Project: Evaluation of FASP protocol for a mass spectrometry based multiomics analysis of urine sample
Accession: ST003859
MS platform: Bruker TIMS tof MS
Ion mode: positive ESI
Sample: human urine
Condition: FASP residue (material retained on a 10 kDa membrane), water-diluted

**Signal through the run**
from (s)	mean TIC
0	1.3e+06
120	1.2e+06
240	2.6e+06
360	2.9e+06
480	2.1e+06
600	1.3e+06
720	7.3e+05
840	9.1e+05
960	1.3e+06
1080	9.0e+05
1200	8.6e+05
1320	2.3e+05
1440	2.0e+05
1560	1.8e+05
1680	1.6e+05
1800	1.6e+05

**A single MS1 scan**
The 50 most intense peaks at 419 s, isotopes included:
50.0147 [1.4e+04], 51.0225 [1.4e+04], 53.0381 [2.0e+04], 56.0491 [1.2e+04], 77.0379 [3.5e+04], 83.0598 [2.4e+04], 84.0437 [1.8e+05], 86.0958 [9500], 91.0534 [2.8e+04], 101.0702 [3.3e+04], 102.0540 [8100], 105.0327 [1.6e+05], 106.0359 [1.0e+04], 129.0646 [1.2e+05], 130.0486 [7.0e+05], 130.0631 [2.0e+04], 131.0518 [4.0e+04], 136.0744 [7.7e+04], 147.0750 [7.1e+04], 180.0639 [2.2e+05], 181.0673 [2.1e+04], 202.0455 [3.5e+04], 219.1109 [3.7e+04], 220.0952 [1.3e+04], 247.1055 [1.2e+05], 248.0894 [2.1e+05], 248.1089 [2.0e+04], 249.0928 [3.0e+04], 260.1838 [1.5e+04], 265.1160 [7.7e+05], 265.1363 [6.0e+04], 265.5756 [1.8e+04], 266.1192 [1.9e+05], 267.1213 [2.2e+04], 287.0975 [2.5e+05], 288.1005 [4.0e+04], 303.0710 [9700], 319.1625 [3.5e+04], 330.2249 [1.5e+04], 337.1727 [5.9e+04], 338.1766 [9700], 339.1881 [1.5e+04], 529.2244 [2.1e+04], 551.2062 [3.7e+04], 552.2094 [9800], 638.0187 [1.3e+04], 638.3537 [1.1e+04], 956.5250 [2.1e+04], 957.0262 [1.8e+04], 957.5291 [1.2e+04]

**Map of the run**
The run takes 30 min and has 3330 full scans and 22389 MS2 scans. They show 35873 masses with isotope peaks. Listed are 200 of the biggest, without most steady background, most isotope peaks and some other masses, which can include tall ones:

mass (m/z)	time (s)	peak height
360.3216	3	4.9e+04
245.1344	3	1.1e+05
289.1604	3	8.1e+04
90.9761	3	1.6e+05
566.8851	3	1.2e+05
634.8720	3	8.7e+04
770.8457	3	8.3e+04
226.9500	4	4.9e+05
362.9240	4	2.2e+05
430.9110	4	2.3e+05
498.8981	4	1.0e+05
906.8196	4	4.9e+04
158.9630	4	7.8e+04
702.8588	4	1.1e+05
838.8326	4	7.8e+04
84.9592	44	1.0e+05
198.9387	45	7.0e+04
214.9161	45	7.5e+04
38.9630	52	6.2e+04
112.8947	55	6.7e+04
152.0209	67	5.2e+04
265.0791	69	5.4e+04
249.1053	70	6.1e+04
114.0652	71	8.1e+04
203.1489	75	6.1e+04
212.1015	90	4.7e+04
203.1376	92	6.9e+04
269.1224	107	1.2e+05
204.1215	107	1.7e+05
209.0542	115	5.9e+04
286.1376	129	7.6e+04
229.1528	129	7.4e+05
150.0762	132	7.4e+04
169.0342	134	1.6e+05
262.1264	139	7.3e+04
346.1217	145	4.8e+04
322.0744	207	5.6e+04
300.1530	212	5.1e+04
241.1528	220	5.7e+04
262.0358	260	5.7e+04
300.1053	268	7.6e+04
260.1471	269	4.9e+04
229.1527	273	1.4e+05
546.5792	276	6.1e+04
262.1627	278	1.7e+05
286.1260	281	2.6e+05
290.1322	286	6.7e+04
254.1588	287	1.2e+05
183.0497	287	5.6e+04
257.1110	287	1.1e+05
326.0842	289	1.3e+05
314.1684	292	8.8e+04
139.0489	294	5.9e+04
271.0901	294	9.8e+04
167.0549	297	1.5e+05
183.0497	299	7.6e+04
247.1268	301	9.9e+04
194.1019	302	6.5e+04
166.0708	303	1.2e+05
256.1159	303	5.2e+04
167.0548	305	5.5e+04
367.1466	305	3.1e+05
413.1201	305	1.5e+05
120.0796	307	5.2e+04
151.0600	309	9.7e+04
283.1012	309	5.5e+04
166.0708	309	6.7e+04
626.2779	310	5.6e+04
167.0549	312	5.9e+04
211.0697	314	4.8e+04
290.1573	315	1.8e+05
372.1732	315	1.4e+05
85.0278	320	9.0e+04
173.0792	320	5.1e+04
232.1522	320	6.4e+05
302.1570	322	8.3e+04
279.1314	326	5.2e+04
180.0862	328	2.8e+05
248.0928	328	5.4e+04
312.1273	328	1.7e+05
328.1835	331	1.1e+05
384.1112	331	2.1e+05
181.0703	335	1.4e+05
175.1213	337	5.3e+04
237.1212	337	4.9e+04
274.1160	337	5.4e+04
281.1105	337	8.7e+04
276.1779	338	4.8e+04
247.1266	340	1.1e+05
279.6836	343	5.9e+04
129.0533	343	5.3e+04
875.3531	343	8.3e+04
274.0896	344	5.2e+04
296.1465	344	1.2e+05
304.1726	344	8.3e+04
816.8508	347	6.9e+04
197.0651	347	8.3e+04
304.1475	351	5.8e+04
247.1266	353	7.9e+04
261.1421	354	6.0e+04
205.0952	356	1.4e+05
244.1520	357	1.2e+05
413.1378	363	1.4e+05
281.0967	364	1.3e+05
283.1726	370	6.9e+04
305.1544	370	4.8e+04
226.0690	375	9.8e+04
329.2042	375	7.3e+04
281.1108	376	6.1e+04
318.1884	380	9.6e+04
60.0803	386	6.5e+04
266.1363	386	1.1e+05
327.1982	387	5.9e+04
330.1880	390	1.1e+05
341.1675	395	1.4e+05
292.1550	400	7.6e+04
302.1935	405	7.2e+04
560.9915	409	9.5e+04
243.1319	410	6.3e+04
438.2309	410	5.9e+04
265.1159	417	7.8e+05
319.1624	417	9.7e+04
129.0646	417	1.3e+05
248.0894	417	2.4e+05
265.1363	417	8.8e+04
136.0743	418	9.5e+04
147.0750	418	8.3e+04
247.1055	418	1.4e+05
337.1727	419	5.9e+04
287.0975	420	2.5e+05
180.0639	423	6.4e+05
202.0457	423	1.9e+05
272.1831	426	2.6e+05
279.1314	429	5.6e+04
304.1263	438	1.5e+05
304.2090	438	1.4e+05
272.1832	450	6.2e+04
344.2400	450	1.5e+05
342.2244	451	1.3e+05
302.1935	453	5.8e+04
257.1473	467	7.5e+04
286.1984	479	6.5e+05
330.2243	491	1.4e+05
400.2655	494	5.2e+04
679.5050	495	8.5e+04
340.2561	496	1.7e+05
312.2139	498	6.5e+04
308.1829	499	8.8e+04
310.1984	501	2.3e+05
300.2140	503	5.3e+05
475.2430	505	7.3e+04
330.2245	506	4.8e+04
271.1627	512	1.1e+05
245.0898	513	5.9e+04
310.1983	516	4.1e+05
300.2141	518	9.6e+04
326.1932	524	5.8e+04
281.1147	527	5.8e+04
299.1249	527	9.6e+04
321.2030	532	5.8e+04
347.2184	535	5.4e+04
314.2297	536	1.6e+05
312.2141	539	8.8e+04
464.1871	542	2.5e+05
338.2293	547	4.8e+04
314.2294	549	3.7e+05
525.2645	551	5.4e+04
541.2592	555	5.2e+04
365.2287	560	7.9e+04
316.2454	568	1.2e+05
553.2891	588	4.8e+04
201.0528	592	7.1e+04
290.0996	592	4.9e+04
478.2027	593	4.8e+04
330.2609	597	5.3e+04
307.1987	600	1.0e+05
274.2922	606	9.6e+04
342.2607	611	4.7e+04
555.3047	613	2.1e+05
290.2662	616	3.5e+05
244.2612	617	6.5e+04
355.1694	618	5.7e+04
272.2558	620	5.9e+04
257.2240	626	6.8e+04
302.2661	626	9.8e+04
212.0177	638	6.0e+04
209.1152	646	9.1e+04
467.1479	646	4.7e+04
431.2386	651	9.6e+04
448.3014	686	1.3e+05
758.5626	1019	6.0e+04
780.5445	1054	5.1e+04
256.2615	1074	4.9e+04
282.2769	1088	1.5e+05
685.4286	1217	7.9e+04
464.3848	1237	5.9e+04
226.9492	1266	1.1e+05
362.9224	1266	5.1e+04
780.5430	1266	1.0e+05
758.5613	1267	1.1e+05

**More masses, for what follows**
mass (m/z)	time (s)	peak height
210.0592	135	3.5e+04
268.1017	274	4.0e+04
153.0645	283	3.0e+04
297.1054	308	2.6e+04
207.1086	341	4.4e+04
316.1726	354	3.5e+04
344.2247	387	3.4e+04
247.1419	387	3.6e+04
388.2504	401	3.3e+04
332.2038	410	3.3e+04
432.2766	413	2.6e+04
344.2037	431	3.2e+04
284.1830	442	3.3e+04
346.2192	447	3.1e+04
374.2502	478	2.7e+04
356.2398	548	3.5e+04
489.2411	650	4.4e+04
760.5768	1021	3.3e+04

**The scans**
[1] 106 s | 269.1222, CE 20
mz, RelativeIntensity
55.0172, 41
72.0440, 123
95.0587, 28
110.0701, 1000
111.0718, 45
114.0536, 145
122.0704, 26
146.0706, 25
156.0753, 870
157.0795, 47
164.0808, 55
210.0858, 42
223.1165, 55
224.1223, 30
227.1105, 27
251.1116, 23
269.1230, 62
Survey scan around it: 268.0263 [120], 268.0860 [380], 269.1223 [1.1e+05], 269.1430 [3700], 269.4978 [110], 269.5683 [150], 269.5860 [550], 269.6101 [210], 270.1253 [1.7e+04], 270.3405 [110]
Putatively N-Acetyl-L-carnosine (C11H16N4O4, [M+H]+): CC(=O)NCCC(=O)NC(Cc1cnc[nH]1)C(=O)O Isomers are not excluded. Compound class: Peptidomimetics.
Annotated peaks: 269.1230 = C11H17N4O4+ precursor; 251.1116 = C11H15N4O3+ (loss of H2O); 223.1165 = C10H15N4O2+ (loss of CH2O2); 210.0858 = C9H12N3O3+ (piece *CCC(=O)NC(Cc1cnc[nH]1)C(=O)O); 164.0808 = C8H10N3O+ (loss of C3H7NO3); 156.0753 = C6H10N3O2+ (piece *NC(Cc1cnc[nH]1)C(=O)O); 122.0704 = C6H8N3+ (loss of C5H9NO4); 114.0536 = C5H8NO2+ (piece *C(=O)CCNC(C)=O); 110.0701 = C5H8N3+ histidine immonium; 95.0587 = C5H7N2+ (loss of C6H10N2O4); 72.0440 = C3H6NO+ (loss of C8H11N3O3); 55.0172 = C3H3O+

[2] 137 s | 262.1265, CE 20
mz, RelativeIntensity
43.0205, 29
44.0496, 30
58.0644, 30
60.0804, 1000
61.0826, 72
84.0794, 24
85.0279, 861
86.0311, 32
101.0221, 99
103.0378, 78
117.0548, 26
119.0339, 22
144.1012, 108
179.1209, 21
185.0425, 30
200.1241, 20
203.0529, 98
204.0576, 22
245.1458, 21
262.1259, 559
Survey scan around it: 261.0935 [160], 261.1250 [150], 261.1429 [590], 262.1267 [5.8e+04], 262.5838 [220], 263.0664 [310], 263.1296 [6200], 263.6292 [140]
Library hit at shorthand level: CAR 4:1;O2 | C11H19NO6 | [M+H]+. The places of the oxygens and of any double bond are not determined. Compound class: acylcarnitine.
Annotated peaks: 262.1259 = C11H20NO6+ precursor; 203.0529 = C8H11O6+ (loss of C3H9N); 185.0425 = C8H9O5+; 144.1012 = C7H14NO2+ (loss of C4H6O4); 103.0378 = C4H7O3+ (loss of C7H13NO3); 101.0221 = C4H5O3+ (loss of C7H15NO3); 85.0279 = C4H5O2+ (loss of C7H15NO4); 60.0804 = C3H10N+

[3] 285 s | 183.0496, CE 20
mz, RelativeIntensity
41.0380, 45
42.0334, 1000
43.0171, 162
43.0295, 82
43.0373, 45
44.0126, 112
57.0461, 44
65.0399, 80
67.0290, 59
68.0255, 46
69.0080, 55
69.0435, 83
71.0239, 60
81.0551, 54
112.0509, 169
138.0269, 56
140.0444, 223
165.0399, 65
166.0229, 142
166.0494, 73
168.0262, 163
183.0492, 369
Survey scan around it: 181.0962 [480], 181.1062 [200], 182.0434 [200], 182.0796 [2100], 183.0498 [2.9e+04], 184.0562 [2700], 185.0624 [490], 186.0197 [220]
Formula C6H6N4O3, ion [M+H]+. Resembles 7-Methyluric acid (c12c(O)nc(O)nc1nc(O)n2C) but not peak for peak; possibly an isomer. (Organoheterocyclic compounds / Imidazopyrimidines).
Annotated peaks: 183.0492 = C6H7N4O3+ precursor; 168.0262 = C5H4N4O3+•; 166.0229 = C6H4N3O3+ (loss of NH3); 165.0399 = C6H5N4O2+ (loss of H2O); 140.0444 = C5H6N3O2+ (loss of HNCO); 71.0239 = C2H3N2O+ (loss of C4H4N2O2); 69.0435 = C3H5N2+ (loss of C3H2N2O3); 69.0080 = C2HN2O+ (loss of C4H6N2O2); 67.0290 = C3H3N2+ (loss of C3H4N2O3); 44.0126 = CH2NO+ (loss of C5H5N3O2); 43.0171 = C2H3O+ (loss of C4H4N4O2); 42.0334 = C2H4N+ (loss of C4H3N3O3)

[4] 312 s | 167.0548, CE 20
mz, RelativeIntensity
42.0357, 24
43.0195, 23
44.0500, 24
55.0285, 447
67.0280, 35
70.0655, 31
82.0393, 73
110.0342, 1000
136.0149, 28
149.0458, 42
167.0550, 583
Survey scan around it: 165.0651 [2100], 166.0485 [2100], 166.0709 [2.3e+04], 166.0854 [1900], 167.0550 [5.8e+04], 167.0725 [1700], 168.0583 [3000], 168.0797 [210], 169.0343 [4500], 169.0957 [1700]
[M+H]+ of 1-Methylxanthine (C6H6N4O2); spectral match. Cn1c(=O)[nH]c2nc[nH]c2c1=O Regioisomers cannot be ruled out by MS2. Compound class: Organoheterocyclic compounds > Imidazopyrimidines.
Annotated peaks: 167.0550 = C6H7N4O2+ precursor; 110.0342 = C4H4N3O+ (loss of C2H3NO); 82.0393 = C3H4N3+ (loss of C3H3NO2); 55.0285 = C2H3N2+ (loss of C4H4N2O2)

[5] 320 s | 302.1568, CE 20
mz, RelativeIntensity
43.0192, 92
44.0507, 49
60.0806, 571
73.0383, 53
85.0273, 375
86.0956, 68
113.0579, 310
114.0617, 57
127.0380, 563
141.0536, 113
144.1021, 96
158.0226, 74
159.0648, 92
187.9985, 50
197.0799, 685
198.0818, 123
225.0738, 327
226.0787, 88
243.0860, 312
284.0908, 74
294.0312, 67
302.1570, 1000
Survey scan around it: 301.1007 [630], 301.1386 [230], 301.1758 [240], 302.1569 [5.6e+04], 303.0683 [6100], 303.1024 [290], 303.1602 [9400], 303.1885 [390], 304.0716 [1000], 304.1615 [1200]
acylcarnitine; CAR 7:2;O2; C14H23NO6; [M+H]+. Only the carbons, unsaturation and extra oxygens of the chain are known.
Annotated peaks: 302.1570 = C14H24NO6+ precursor; 225.0738 = C11H13O5+; 197.0799 = C10H13O4+ (loss of C4H11NO2); 159.0648 = C7H11O4+ (loss of C7H13NO2); 141.0536 = C7H9O3+ (loss of C7H15NO3); 127.0380 = C6H7O3+ (loss of C8H17NO3); 86.0956 = C5H12N+; 85.0273 = C4H5O2+; 60.0806 = C3H10N+

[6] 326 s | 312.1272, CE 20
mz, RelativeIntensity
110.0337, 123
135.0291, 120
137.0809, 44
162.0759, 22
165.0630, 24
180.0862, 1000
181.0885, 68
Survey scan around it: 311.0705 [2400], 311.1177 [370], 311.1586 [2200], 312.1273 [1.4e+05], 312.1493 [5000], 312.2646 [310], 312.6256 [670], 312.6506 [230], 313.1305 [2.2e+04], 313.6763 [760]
Putatively N2,N2-Dimethylguanosine (C12H17N5O5, [M+H]+): CN(C)c1nc(=O)c2ncn(C3OC(CO)C(O)C3O)c2[nH]1. Belongs to Nucleosides, nucleotides, and analogues / Purine nucleosides.
Annotated peaks: 180.0862 = C7H10N5O+ (piece *n1cnc2c(=O)nc(N(C)C)[nH]c21); 162.0759 = C7H8N5+ (loss of C5H10O5); 137.0809 = C6H9N4+ (loss of C6H9NO5); 135.0291 = C5H3N4O+ (loss of C7H15NO4); 110.0337 = C4H4N3O+

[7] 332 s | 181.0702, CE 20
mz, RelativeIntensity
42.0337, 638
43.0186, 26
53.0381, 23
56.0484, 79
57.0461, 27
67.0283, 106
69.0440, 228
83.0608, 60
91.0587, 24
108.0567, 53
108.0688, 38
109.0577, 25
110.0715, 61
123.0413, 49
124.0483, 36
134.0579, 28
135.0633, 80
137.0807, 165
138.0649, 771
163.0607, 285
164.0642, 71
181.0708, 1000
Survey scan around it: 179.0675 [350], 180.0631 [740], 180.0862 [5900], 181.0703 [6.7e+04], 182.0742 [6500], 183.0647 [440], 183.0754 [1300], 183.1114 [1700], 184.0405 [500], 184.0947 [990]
[M+H]+ of C7H8N4O2. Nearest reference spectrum Theobromine, Cn1cnc2c1c(=O)[nH]c(=O)n2C; the fit is partial, so an isomer is as likely. Belongs to Imidazopyrimidines.
Annotated peaks: 181.0708 = C7H9N4O2+ precursor; 163.0607 = C7H7N4O+ (loss of H2O); 138.0649 = C6H8N3O+ (loss of HNCO); 137.0807 = C6H9N4+ (loss of CO2); 83.0608 = C4H7N2+ (loss of C3H2N2O2); 69.0440 = C3H5N2+ (loss of C4H4N2O2); 67.0283 = C3H3N2+ (loss of C4H6N2O2); 56.0484 = C3H6N+ (loss of C4H3N3O2); 42.0337 = C2H4N+ (loss of C5H5N3O2)

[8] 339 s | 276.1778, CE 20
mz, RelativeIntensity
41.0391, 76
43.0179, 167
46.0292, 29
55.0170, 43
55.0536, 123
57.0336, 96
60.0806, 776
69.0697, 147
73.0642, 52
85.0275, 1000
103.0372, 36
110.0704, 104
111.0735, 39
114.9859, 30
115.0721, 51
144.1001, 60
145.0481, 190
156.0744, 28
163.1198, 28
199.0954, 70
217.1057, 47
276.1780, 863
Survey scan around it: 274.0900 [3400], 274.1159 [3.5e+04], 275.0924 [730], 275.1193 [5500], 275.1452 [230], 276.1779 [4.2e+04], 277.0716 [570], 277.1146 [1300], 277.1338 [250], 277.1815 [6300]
acylcarnitine; CAR 6:0;O; C13H25NO5; [M+H]+.
Annotated peaks: 276.1780 = C13H26NO5+ precursor; 217.1057 = C10H17O5+ (loss of C3H9N); 199.0954 = C10H15O4+; 145.0481 = C6H9O4+ (loss of C7H17NO); 144.1001 = C7H14NO2+ (loss of C6H12O3); 85.0275 = C4H5O2+ (loss of C9H21NO3); 73.0642 = C4H9O+; 69.0697 = C5H9+; 60.0806 = C3H10N+; 57.0336 = C3H5O+; 55.0536 = C4H7+; 55.0170 = C3H3O+; 43.0179 = C2H3O+; 41.0391 = C3H5+

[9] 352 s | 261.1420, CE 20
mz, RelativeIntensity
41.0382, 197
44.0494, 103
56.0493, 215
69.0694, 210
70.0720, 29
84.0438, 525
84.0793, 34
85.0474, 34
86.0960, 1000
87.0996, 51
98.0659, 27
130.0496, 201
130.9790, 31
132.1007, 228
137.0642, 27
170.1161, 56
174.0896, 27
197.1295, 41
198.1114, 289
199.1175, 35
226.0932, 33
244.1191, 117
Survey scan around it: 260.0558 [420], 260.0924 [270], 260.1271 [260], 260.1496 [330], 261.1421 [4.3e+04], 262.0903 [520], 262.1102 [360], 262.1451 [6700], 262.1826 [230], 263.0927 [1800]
Level 3: C11H20N2O5 | [M+H]+ | gamma-Glutamylleucine or isomer | CC(C)CC(NC(=O)CCC(N)C(=O)O)C(=O)O. (Organic acids and derivatives / Carboxylic acids and derivatives).
Annotated peaks: 198.1114 = C10H16NO3+ (loss of CH5NO2); 170.1161 = C9H16NO2+ (loss of C2H5NO3); 132.1007 = C6H14NO2+ (loss of C5H7NO3); 130.0496 = C5H8NO3+ (loss of C6H13NO2); 86.0960 = C5H12N+ (loss of C6H9NO5); 84.0438 = C4H6NO+ (loss of C7H15NO4); 56.0493 = C3H6N+

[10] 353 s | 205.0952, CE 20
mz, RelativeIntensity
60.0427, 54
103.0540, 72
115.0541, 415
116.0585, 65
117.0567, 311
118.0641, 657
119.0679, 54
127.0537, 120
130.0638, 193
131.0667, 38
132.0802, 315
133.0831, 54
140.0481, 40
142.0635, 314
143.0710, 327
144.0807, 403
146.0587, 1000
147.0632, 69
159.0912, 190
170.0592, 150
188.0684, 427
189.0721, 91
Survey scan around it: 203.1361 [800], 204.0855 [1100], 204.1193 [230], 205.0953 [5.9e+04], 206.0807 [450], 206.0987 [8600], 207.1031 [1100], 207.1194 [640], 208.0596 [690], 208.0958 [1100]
Putatively Tryptophan (C11H12N2O2, [M+H]+): NC(Cc1c[nH]c2ccccc12)C(=O)O. (Indoles and derivatives).
Annotated peaks: 188.0684 = C11H10NO2+ (loss of NH3); 170.0592 = C11H8NO+ (loss of H2O + NH3); 159.0912 = C10H11N2+ tryptophan immonium; 146.0587 = C9H8NO+ (loss of C2H5NO); 144.0807 = C10H10N+ (loss of CH3NO2); 143.0710 = C10H9N+•; 142.0635 = C10H8N+ (loss of CH5NO2); 132.0802 = C9H10N+ (piece *Cc1c[nH]c2ccccc12); 130.0638 = C9H8N+ indolylmethyl (quinolinium); 127.0537 = C10H7+ (loss of CH6N2O2); 118.0641 = C8H8N+ (piece *c1c[nH]c2ccccc12); 117.0567 = C8H7N+•; 115.0541 = C9H7+ (loss of C2H6N2O2)

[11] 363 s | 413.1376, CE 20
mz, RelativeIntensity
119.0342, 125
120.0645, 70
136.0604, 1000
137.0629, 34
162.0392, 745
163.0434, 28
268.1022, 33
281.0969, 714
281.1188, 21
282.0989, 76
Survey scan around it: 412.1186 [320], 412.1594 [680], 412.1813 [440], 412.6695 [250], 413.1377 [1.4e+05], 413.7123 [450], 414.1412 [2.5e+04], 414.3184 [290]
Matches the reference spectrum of N6-Threonylcarbamoyladenosine. Formula C15H20N6O8, ion [M+H]+, structure CC(O)C(NC(=O)Nc1ncnc2c1ncn2C1OC(CO)C(O)C1O)C(=O)O. Class: Nucleosides, nucleotides, and analogues > Purine nucleosides.
Annotated peaks: 281.0969 = C10H13N6O4+ (piece *n1cnc2c(NC(=O)NC(C(=O)O)C(C)O)ncnc21); 120.0645 = C4H10NO3+ (piece *NC(C(=O)O)C(C)O); 119.0342 = C5H3N4+

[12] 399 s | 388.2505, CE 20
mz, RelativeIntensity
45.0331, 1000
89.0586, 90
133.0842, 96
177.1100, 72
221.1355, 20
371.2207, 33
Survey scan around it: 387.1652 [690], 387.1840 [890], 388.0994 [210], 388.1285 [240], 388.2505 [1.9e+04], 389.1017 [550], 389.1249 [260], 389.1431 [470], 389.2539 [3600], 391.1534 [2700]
Likely Octaethylene glycol, OCCOCCOCCOCCOCCOCCOCCOCCO (C16H34O9, [M+NH4]+). Confidence 0.72. Likely class: Organooxygen compounds.
Annotated peaks: 177.1100 = C8H17O4+ (piece *CCOCCOCCOCCO); 133.0842 = C6H13O3+ (piece *CCOCCOCCO); 89.0586 = C4H9O2+ (piece *CCOCCO); 45.0331 = C2H5O+
Candidates for C16H34O9 [M+NH4]+, with the chance of each: Octaethylene glycol, OCCOCCOCCOCCOCCOCCOCCOCCO 0.72; other 0.28

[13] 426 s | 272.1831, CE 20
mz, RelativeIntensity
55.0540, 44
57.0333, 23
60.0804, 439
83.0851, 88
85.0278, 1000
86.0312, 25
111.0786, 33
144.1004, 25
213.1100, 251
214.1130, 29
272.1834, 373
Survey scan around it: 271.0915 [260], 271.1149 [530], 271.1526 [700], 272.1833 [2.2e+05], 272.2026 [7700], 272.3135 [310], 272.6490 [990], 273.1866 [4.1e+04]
CAR 7:1, C14H25NO4, [M+H]+; acylcarnitine by its class-specific fragments. Double-bond position and branching are not determined.
Annotated peaks: 272.1834 = C14H26NO4+ precursor; 213.1100 = C11H17O4+ (loss of C3H9N); 85.0278 = C4H5O2+ (loss of C10H21NO2); 83.0851 = C6H11+ (loss of C8H15NO4); 60.0804 = C3H10N+; 55.0540 = C4H7+

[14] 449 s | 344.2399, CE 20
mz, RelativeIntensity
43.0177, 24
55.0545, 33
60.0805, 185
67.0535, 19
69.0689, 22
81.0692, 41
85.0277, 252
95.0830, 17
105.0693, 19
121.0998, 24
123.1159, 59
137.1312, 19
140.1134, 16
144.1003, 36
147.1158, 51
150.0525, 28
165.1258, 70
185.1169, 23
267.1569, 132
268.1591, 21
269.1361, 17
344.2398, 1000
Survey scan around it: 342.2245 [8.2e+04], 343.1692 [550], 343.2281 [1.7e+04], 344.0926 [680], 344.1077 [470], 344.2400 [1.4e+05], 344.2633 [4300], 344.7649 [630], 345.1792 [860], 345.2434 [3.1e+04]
Level 3: CAR 11:1;O | C18H33NO5 | [M+H]+. Only the carbons, unsaturation and extra oxygens of the chain are known.
Annotated peaks: 344.2398 = C18H34NO5+ precursor; 267.1569 = C15H23O4+; 165.1258 = C11H17O+ (loss of C7H17NO4); 147.1158 = C11H15+; 144.1003 = C7H14NO2+; 137.1312 = C10H17+; 123.1159 = C9H15+; 121.0998 = C9H13+; 105.0693 = C8H9+; 85.0277 = C4H5O2+; 81.0692 = C6H9+; 69.0689 = C5H9+; 67.0535 = C5H7+; 60.0805 = C3H10N+; 55.0545 = C4H7+; 43.0177 = C2H3O+

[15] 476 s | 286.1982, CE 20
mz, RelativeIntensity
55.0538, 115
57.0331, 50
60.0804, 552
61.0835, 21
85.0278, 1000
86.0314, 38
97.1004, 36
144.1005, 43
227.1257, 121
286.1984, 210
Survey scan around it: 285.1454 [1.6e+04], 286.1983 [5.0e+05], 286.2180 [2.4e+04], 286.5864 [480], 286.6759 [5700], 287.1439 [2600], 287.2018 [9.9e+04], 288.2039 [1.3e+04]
CAR 8:1, C15H27NO4, [M+H]+; acylcarnitine by its class-specific fragments.
Annotated peaks: 286.1984 = C15H28NO4+ precursor; 227.1257 = C12H19O4+ (loss of C3H9N); 144.1005 = C7H14NO2+ (loss of C8H14O2); 85.0278 = C4H5O2+; 60.0804 = C3H10N+; 57.0331 = C3H5O+; 55.0538 = C4H7+

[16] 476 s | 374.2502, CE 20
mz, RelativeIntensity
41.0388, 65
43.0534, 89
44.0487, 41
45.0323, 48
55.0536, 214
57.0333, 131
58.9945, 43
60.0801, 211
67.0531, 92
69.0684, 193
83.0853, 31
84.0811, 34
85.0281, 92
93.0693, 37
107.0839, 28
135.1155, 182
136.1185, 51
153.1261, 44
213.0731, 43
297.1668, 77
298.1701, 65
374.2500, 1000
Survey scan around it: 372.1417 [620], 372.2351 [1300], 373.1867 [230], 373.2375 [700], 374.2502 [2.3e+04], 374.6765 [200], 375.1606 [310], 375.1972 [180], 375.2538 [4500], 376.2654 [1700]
CAR 12:1;O2, C19H35NO6, [M+H]+; acylcarnitine by its class-specific fragments.
Annotated peaks: 374.2500 = C19H36NO6+ precursor; 297.1668 = C16H25O5+; 153.1261 = C10H17O+; 135.1155 = C10H15+; 107.0839 = C8H11+; 93.0693 = C7H9+; 85.0281 = C4H5O2+; 84.0811 = C5H10N+; 83.0853 = C6H11+; 69.0684 = C5H9+; 67.0531 = C5H7+; 60.0801 = C3H10N+; 57.0333 = C3H5O+; 55.0536 = C4H7+; 45.0323 = C2H5O+; 44.0487 = C2H6N+; 43.0534 = C3H7+; 41.0388 = C3H5+

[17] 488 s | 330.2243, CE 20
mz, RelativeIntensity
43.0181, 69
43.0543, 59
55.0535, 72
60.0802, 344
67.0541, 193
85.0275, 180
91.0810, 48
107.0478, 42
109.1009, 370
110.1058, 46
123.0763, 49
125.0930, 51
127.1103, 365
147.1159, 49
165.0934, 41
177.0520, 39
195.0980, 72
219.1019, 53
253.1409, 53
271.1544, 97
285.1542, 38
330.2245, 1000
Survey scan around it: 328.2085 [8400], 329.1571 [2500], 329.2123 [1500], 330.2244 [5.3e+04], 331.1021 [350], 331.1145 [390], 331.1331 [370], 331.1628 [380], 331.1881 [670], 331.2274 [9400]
acylcarnitine; CAR 10:1;O; C17H31NO5; [M+H]+. Only the carbons, unsaturation and extra oxygens of the chain are known.
Annotated peaks: 330.2245 = C17H32NO5+ precursor; 253.1409 = C14H21O4+; 147.1159 = C11H15+; 127.1103 = C8H15O+; 109.1009 = C8H13+; 107.0478 = C7H7O+; 85.0275 = C4H5O2+; 67.0541 = C5H7+; 60.0802 = C3H10N+; 55.0535 = C4H7+; 43.0543 = C3H7+; 43.0181 = C2H3O+

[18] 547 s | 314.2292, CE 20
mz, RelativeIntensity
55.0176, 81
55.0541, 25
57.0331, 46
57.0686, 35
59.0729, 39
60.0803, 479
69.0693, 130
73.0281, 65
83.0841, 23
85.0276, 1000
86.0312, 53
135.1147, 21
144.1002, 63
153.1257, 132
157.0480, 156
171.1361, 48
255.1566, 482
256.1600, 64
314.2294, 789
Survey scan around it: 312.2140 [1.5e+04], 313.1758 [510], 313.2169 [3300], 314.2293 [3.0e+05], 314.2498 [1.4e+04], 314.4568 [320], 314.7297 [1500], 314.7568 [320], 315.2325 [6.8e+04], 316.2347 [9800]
Fragments are those of a acylcarnitine. Mass fits CAR 10:1, C17H31NO4, as [M+H]+. The chain is known only by its carbons and double bonds.
Annotated peaks: 314.2294 = C17H32NO4+ precursor; 255.1566 = C14H23O4+ (loss of C3H9N); 171.1361 = C10H19O2+ (loss of C7H13NO2); 157.0480 = C7H9O4+ (loss of C10H23N); 153.1257 = C10H17O+ (loss of C7H15NO3); 144.1002 = C7H14NO2+ (loss of C10H18O2); 85.0276 = C4H5O2+; 73.0281 = C3H5O2+; 69.0693 = C5H9+; 60.0803 = C3H10N+; 57.0331 = C3H5O+; 55.0176 = C3H3O+

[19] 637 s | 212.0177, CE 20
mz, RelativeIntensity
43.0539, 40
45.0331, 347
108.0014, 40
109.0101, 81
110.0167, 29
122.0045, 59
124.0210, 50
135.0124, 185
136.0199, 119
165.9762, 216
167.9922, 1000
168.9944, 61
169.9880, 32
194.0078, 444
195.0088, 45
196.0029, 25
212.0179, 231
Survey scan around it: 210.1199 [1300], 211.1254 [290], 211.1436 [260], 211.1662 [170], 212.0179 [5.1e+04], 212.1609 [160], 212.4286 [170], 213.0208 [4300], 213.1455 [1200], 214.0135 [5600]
Likely 2-(1,3-benzothiazol-2-ylsulfanyl)ethanol, OCCSc1nc2ccccc2s1 (C9H9NOS2, [M+H]+). Confidence 0.71. Likely class: Benzothiazoles.
Annotated peaks: 212.0179 = C9H10NOS2+ precursor; 194.0078 = C9H8NS2+ (loss of H2O); 167.9922 = C7H6NS2+ (loss of C2H4O); 165.9762 = C7H4NS2+ (loss of C2H6O); 136.0199 = C7H6NS+ (piece *c1nc2ccccc2s1); 135.0124 = C7H5NS+•; 124.0210 = C6H6NS+ (loss of C3H4OS); 122.0045 = C6H4NS+ (loss of C3H6OS); 109.0101 = C6H5S+ (loss of C3H5NOS); 45.0331 = C2H5O+ (loss of C7H5NS2)
Candidates for C9H9NOS2 [M+H]+, with the chance of each: 2-(1,3-benzothiazol-2-ylsulfanyl)ethanol, OCCSc1nc2ccccc2s1 0.71; 1-(1,3-benzothiazol-2-ylsulfanyl)ethanol, CC(O)Sc1nc2ccccc2s1 0.03; 2-(2,1-benzothiazol-3-ylsulfanyl)ethanol, OCCSc1snc2ccccc12 0.03; other 0.23

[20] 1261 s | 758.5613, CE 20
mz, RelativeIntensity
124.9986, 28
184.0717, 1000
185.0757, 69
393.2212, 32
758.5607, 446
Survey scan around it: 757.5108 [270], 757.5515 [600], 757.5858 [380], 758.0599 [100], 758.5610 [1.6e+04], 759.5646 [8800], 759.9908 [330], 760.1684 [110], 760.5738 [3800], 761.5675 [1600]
Lipid: PC 34:2 (C42H80NO8P, [M+H]+). Sum composition; the individual chains are not resolved.
Annotated peaks: 758.5607 = C42H81NO8P+ precursor; 184.0717 = C5H15NO4P+

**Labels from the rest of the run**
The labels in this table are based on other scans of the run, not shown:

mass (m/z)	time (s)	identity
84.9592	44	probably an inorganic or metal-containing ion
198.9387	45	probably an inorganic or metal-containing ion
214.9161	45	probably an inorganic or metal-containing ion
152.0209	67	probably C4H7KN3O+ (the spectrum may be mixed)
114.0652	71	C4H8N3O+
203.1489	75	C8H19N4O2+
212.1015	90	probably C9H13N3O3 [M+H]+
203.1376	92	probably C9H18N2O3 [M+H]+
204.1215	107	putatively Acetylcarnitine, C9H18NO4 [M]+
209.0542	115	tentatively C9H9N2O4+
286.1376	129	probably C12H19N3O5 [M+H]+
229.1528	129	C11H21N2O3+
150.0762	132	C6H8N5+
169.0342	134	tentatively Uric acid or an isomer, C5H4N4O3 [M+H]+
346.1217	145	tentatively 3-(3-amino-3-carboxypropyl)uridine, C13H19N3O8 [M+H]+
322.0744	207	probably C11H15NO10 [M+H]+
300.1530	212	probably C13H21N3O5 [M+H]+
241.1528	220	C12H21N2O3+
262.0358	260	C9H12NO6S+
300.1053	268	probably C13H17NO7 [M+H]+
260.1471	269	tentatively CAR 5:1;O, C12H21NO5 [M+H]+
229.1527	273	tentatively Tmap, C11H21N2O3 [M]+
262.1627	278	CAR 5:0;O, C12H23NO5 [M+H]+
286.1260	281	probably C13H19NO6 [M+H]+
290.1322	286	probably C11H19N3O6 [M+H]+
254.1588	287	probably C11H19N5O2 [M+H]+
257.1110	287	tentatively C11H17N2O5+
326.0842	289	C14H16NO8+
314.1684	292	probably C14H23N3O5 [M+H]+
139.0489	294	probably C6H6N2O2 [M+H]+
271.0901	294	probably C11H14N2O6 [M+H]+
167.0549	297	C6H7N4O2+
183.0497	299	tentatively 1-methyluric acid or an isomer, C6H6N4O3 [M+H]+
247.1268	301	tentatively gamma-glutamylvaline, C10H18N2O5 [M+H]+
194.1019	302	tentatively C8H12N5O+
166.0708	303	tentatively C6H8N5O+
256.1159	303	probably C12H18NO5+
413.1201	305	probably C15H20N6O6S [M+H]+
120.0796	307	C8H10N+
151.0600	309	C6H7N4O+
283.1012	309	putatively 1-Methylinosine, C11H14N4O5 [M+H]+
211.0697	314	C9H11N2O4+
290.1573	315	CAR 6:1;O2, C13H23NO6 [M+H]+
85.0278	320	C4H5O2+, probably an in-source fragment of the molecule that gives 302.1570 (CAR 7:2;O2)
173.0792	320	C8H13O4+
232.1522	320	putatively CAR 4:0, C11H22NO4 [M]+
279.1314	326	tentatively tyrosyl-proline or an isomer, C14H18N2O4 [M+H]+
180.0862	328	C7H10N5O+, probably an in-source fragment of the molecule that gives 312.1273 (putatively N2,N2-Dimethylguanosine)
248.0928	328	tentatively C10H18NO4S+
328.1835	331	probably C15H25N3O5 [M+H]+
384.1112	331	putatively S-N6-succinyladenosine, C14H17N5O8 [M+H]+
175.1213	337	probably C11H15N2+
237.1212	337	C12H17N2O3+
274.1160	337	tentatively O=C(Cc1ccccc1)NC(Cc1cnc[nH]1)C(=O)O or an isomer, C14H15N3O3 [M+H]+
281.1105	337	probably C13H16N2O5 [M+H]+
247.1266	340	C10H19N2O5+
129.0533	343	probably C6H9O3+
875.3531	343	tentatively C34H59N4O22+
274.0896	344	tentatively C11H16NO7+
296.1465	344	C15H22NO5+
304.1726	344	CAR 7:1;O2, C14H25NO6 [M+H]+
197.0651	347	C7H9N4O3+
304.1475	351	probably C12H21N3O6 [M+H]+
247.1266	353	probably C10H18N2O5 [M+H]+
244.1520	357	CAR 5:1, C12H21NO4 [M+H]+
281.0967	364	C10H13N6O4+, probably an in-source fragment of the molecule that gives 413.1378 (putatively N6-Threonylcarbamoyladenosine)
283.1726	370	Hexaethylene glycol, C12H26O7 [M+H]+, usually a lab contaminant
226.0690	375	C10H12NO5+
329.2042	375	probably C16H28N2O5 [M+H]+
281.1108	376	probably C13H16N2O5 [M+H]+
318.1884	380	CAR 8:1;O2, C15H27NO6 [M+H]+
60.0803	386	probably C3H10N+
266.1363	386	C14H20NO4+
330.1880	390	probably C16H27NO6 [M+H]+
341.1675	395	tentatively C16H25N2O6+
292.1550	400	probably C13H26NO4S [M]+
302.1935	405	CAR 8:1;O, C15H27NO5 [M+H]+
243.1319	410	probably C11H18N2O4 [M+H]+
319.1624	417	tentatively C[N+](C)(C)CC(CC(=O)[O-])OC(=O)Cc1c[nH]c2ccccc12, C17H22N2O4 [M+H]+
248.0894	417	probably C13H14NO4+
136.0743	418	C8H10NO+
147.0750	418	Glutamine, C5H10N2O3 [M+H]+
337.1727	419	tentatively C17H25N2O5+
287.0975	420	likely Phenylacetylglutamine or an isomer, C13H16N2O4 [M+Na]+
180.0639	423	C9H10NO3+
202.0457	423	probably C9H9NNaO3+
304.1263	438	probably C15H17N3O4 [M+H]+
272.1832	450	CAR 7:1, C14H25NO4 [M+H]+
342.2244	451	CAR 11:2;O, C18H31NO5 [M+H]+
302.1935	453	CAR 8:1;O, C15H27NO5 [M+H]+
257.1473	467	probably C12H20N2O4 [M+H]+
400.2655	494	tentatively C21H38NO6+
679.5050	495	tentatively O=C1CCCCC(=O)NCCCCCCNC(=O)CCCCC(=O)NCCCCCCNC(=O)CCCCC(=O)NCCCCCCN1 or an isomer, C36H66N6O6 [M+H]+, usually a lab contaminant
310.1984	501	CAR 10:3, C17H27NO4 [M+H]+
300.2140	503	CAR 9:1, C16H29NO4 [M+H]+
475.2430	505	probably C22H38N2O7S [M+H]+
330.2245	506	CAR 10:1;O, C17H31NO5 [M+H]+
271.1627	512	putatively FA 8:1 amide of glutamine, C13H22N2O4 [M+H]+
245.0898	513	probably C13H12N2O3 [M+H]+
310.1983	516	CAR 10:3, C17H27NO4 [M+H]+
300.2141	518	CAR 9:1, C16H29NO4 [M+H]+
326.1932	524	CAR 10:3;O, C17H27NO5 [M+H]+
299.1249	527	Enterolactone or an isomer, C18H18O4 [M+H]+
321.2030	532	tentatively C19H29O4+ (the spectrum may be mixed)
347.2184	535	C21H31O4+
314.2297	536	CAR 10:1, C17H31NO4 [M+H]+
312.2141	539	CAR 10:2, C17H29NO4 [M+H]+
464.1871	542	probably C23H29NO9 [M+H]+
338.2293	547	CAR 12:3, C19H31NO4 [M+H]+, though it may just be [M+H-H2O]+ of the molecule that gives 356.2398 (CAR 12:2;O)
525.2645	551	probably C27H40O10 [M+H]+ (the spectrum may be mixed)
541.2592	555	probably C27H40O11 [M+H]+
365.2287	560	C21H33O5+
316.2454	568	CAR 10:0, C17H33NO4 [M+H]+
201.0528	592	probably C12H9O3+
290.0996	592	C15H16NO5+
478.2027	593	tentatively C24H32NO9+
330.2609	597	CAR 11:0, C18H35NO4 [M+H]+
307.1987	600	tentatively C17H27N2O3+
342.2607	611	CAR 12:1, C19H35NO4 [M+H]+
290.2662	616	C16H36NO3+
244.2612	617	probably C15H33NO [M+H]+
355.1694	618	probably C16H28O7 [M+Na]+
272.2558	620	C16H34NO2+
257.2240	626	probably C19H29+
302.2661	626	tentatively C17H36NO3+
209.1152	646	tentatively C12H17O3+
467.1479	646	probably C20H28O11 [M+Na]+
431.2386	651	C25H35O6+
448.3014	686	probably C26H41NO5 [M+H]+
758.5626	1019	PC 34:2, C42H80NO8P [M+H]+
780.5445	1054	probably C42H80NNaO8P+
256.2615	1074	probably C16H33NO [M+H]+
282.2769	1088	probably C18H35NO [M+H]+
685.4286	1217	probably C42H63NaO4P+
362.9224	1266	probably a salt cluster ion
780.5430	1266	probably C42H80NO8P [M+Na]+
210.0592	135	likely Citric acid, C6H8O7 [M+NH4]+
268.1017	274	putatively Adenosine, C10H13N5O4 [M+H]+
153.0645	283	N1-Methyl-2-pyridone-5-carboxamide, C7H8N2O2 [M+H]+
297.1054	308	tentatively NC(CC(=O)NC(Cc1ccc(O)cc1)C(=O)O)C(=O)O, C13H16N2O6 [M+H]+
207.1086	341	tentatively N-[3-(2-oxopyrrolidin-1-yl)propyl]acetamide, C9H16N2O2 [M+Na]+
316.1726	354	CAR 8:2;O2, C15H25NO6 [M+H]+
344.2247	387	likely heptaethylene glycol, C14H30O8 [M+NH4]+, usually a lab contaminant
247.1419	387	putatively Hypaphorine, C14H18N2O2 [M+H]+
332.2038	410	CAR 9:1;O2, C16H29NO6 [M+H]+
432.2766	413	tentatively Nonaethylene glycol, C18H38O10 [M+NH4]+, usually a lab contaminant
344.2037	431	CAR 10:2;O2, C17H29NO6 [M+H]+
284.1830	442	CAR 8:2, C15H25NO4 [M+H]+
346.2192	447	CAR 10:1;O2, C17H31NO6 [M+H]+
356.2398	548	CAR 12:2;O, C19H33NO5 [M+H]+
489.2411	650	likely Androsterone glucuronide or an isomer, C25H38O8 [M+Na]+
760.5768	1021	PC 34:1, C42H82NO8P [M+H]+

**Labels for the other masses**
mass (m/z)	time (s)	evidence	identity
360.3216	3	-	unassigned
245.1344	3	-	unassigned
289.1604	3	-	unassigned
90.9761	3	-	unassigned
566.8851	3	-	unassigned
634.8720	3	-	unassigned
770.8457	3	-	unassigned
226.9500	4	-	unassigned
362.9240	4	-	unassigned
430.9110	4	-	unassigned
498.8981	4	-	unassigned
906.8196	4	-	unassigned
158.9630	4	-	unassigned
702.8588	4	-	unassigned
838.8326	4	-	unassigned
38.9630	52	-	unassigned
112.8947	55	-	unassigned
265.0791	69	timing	probably [2M+K]+ of the molecule that gives 114.0652 (C4H7N3O)
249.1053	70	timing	probably [2M+Na]+ of the molecule that gives 114.0652 (C4H7N3O)
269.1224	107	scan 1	putatively N-Acetyl-L-carnosine, C11H16N4O4 [M+H]+
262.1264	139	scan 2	putatively CAR 4:1;O2, C11H19NO6 [M+H]+
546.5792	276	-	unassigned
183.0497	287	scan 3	tentatively 7-Methyluric acid or an isomer, C6H6N4O3 [M+H]+
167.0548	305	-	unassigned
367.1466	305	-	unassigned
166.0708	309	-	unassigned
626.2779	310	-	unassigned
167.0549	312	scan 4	putatively 1-Methylxanthine, C6H6N4O2 [M+H]+
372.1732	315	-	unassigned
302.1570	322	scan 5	CAR 7:2;O2, C14H23NO6 [M+H]+
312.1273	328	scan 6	putatively N2,N2-Dimethylguanosine, C12H17N5O5 [M+H]+
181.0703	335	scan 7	tentatively Theobromine or an isomer, C7H8N4O2 [M+H]+
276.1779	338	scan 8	CAR 6:0;O, C13H25NO5 [M+H]+
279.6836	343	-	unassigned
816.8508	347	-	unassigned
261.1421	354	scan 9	tentatively gamma-Glutamylleucine or an isomer, C11H20N2O5 [M+H]+
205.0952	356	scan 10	putatively Tryptophan, C11H12N2O2 [M+H]+
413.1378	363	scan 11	putatively N6-Threonylcarbamoyladenosine, C15H20N6O8 [M+H]+
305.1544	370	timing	probably [M+Na]+ of the molecule that gives 283.1726 (Hexaethylene glycol), usually a lab contaminant
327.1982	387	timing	probably [M+H]+ of the molecule that gives 344.2247 (likely heptaethylene glycol), usually a lab contaminant
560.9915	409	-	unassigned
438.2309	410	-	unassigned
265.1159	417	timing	probably [M+H]+ of the molecule that gives 287.0975 (likely Phenylacetylglutamine or an isomer)
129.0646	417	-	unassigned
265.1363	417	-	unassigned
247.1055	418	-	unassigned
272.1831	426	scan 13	CAR 7:1, C14H25NO4 [M+H]+
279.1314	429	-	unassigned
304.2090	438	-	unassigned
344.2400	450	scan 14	CAR 11:1;O, C18H33NO5 [M+H]+
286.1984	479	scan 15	CAR 8:1, C15H27NO4 [M+H]+
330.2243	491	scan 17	CAR 10:1;O, C17H31NO5 [M+H]+
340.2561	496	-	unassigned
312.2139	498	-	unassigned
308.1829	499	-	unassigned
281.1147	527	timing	probably [M+H-H2O]+ of the molecule that gives 299.1249 (Enterolactone or an isomer)
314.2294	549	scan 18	CAR 10:1, C17H31NO4 [M+H]+
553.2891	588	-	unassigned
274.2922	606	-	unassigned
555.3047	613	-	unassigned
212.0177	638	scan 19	likely 2-(1,3-benzothiazol-2-ylsulfanyl)ethanol, C9H9NOS2 [M+H]+, usually a lab contaminant
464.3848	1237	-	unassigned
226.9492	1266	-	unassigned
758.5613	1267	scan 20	PC 34:2, C42H80NO8P [M+H]+
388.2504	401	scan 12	likely Octaethylene glycol, C16H34O9 [M+NH4]+, usually a lab contaminant
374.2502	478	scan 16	CAR 12:1;O2, C19H35NO6 [M+H]+

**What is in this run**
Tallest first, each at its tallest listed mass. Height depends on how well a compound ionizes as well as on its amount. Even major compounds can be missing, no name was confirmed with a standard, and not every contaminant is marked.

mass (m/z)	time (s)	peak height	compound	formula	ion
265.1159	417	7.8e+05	likely Phenylacetylglutamine or an isomer	C13H16N2O4	probably [M+H]+
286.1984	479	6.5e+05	CAR 8:1	C15H27NO4	[M+H]+
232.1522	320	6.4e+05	putatively CAR 4:0	C11H22NO4	[M]+
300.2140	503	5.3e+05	CAR 9:1	C16H29NO4	[M+H]+
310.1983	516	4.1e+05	CAR 10:3	C17H27NO4	[M+H]+
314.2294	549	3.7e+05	CAR 10:1	C17H31NO4	[M+H]+
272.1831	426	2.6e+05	CAR 7:1	C14H25NO4	[M+H]+
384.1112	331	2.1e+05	putatively S-N6-succinyladenosine	C14H17N5O8	[M+H]+
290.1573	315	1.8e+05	CAR 6:1;O2	C13H23NO6	[M+H]+
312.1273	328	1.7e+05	putatively N2,N2-Dimethylguanosine	C12H17N5O5	[M+H]+
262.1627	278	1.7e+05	CAR 5:0;O	C12H23NO5	[M+H]+
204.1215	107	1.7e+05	putatively Acetylcarnitine	C9H18NO4	[M]+
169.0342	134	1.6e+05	tentatively Uric acid or an isomer	C5H4N4O3	[M+H]+
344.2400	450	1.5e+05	CAR 11:1;O	C18H33NO5	[M+H]+
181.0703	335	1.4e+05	tentatively Theobromine or an isomer	C7H8N4O2	[M+H]+
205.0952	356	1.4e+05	putatively Tryptophan	C11H12N2O2	[M+H]+
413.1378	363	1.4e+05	putatively N6-Threonylcarbamoyladenosine	C15H20N6O8	[M+H]+
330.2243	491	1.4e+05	CAR 10:1;O	C17H31NO5	[M+H]+
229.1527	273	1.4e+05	tentatively Tmap	C11H21N2O3	[M]+
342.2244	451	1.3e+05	CAR 11:2;O	C18H31NO5	[M+H]+
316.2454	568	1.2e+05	CAR 10:0	C17H33NO4	[M+H]+
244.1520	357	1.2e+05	CAR 5:1	C12H21NO4	[M+H]+
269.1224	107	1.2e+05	putatively N-Acetyl-L-carnosine	C11H16N4O4	[M+H]+
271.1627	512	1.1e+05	putatively FA 8:1 amide of glutamine	C13H22N2O4	[M+H]+
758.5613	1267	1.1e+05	PC 34:2	C42H80NO8P	[M+H]+
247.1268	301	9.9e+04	tentatively gamma-glutamylvaline	C10H18N2O5	[M+H]+
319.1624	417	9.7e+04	tentatively C[N+](C)(C)CC(CC(=O)[O-])OC(=O)Cc1c[nH]c2ccccc12	C17H22N2O4	[M+H]+
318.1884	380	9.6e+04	CAR 8:1;O2	C15H27NO6	[M+H]+
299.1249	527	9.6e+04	Enterolactone or an isomer	C18H18O4	[M+H]+
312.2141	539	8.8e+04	CAR 10:2	C17H29NO4	[M+H]+
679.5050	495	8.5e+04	tentatively O=C1CCCCC(=O)NCCCCCCNC(=O)CCCCC(=O)NCCCCCCNC(=O)CCCCC(=O)NCCCCCCN1 or an isomer, usually a lab contaminant	C36H66N6O6	[M+H]+
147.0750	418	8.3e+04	Glutamine	C5H10N2O3	[M+H]+
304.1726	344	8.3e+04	CAR 7:1;O2	C14H25NO6	[M+H]+
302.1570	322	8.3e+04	CAR 7:2;O2	C14H23NO6	[M+H]+
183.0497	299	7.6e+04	tentatively 1-methyluric acid or an isomer	C6H6N4O3	[M+H]+
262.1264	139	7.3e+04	putatively CAR 4:1;O2	C11H19NO6	[M+H]+
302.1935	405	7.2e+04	CAR 8:1;O	C15H27NO5	[M+H]+
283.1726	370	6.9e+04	Hexaethylene glycol, usually a lab contaminant	C12H26O7	[M+H]+
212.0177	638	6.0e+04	likely 2-(1,3-benzothiazol-2-ylsulfanyl)ethanol, usually a lab contaminant	C9H9NOS2	[M+H]+
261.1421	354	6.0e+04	tentatively gamma-Glutamylleucine or an isomer	C11H20N2O5	[M+H]+
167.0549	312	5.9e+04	putatively 1-Methylxanthine	C6H6N4O2	[M+H]+
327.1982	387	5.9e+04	likely heptaethylene glycol, usually a lab contaminant	C14H30O8	probably [M+H]+
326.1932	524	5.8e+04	CAR 10:3;O	C17H27NO5	[M+H]+
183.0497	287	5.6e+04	tentatively 7-Methyluric acid or an isomer	C6H6N4O3	[M+H]+
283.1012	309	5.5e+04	putatively 1-Methylinosine	C11H14N4O5	[M+H]+
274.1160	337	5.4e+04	tentatively O=C(Cc1ccccc1)NC(Cc1cnc[nH]1)C(=O)O or an isomer	C14H15N3O3	[M+H]+
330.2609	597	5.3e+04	CAR 11:0	C18H35NO4	[M+H]+
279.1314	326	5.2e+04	tentatively tyrosyl-proline or an isomer	C14H18N2O4	[M+H]+
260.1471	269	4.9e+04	tentatively CAR 5:1;O	C12H21NO5	[M+H]+
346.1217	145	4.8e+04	tentatively 3-(3-amino-3-carboxypropyl)uridine	C13H19N3O8	[M+H]+
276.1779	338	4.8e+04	CAR 6:0;O	C13H25NO5	[M+H]+
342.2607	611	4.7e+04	CAR 12:1	C19H35NO4	[M+H]+
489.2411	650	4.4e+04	likely Androsterone glucuronide or an isomer	C25H38O8	[M+Na]+
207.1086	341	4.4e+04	tentatively N-[3-(2-oxopyrrolidin-1-yl)propyl]acetamide	C9H16N2O2	[M+Na]+
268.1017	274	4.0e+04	putatively Adenosine	C10H13N5O4	[M+H]+
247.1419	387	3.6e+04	putatively Hypaphorine	C14H18N2O2	[M+H]+
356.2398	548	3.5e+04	CAR 12:2;O	C19H33NO5	[M+H]+
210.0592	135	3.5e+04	likely Citric acid	C6H8O7	[M+NH4]+
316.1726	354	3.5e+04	CAR 8:2;O2	C15H25NO6	[M+H]+
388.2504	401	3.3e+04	likely Octaethylene glycol, usually a lab contaminant	C16H34O9	[M+NH4]+
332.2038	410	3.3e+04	CAR 9:1;O2	C16H29NO6	[M+H]+
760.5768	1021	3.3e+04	PC 34:1	C42H82NO8P	[M+H]+
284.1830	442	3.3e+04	CAR 8:2	C15H25NO4	[M+H]+
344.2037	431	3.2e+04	CAR 10:2;O2	C17H29NO6	[M+H]+
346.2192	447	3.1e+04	CAR 10:1;O2	C17H31NO6	[M+H]+
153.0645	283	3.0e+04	N1-Methyl-2-pyridone-5-carboxamide	C7H8N2O2	[M+H]+
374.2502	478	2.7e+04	CAR 12:1;O2	C19H35NO6	[M+H]+
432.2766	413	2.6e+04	tentatively Nonaethylene glycol, usually a lab contaminant	C18H38O10	[M+NH4]+
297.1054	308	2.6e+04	tentatively NC(CC(=O)NC(Cc1ccc(O)cc1)C(=O)O)C(=O)O	C13H16N2O6	[M+H]+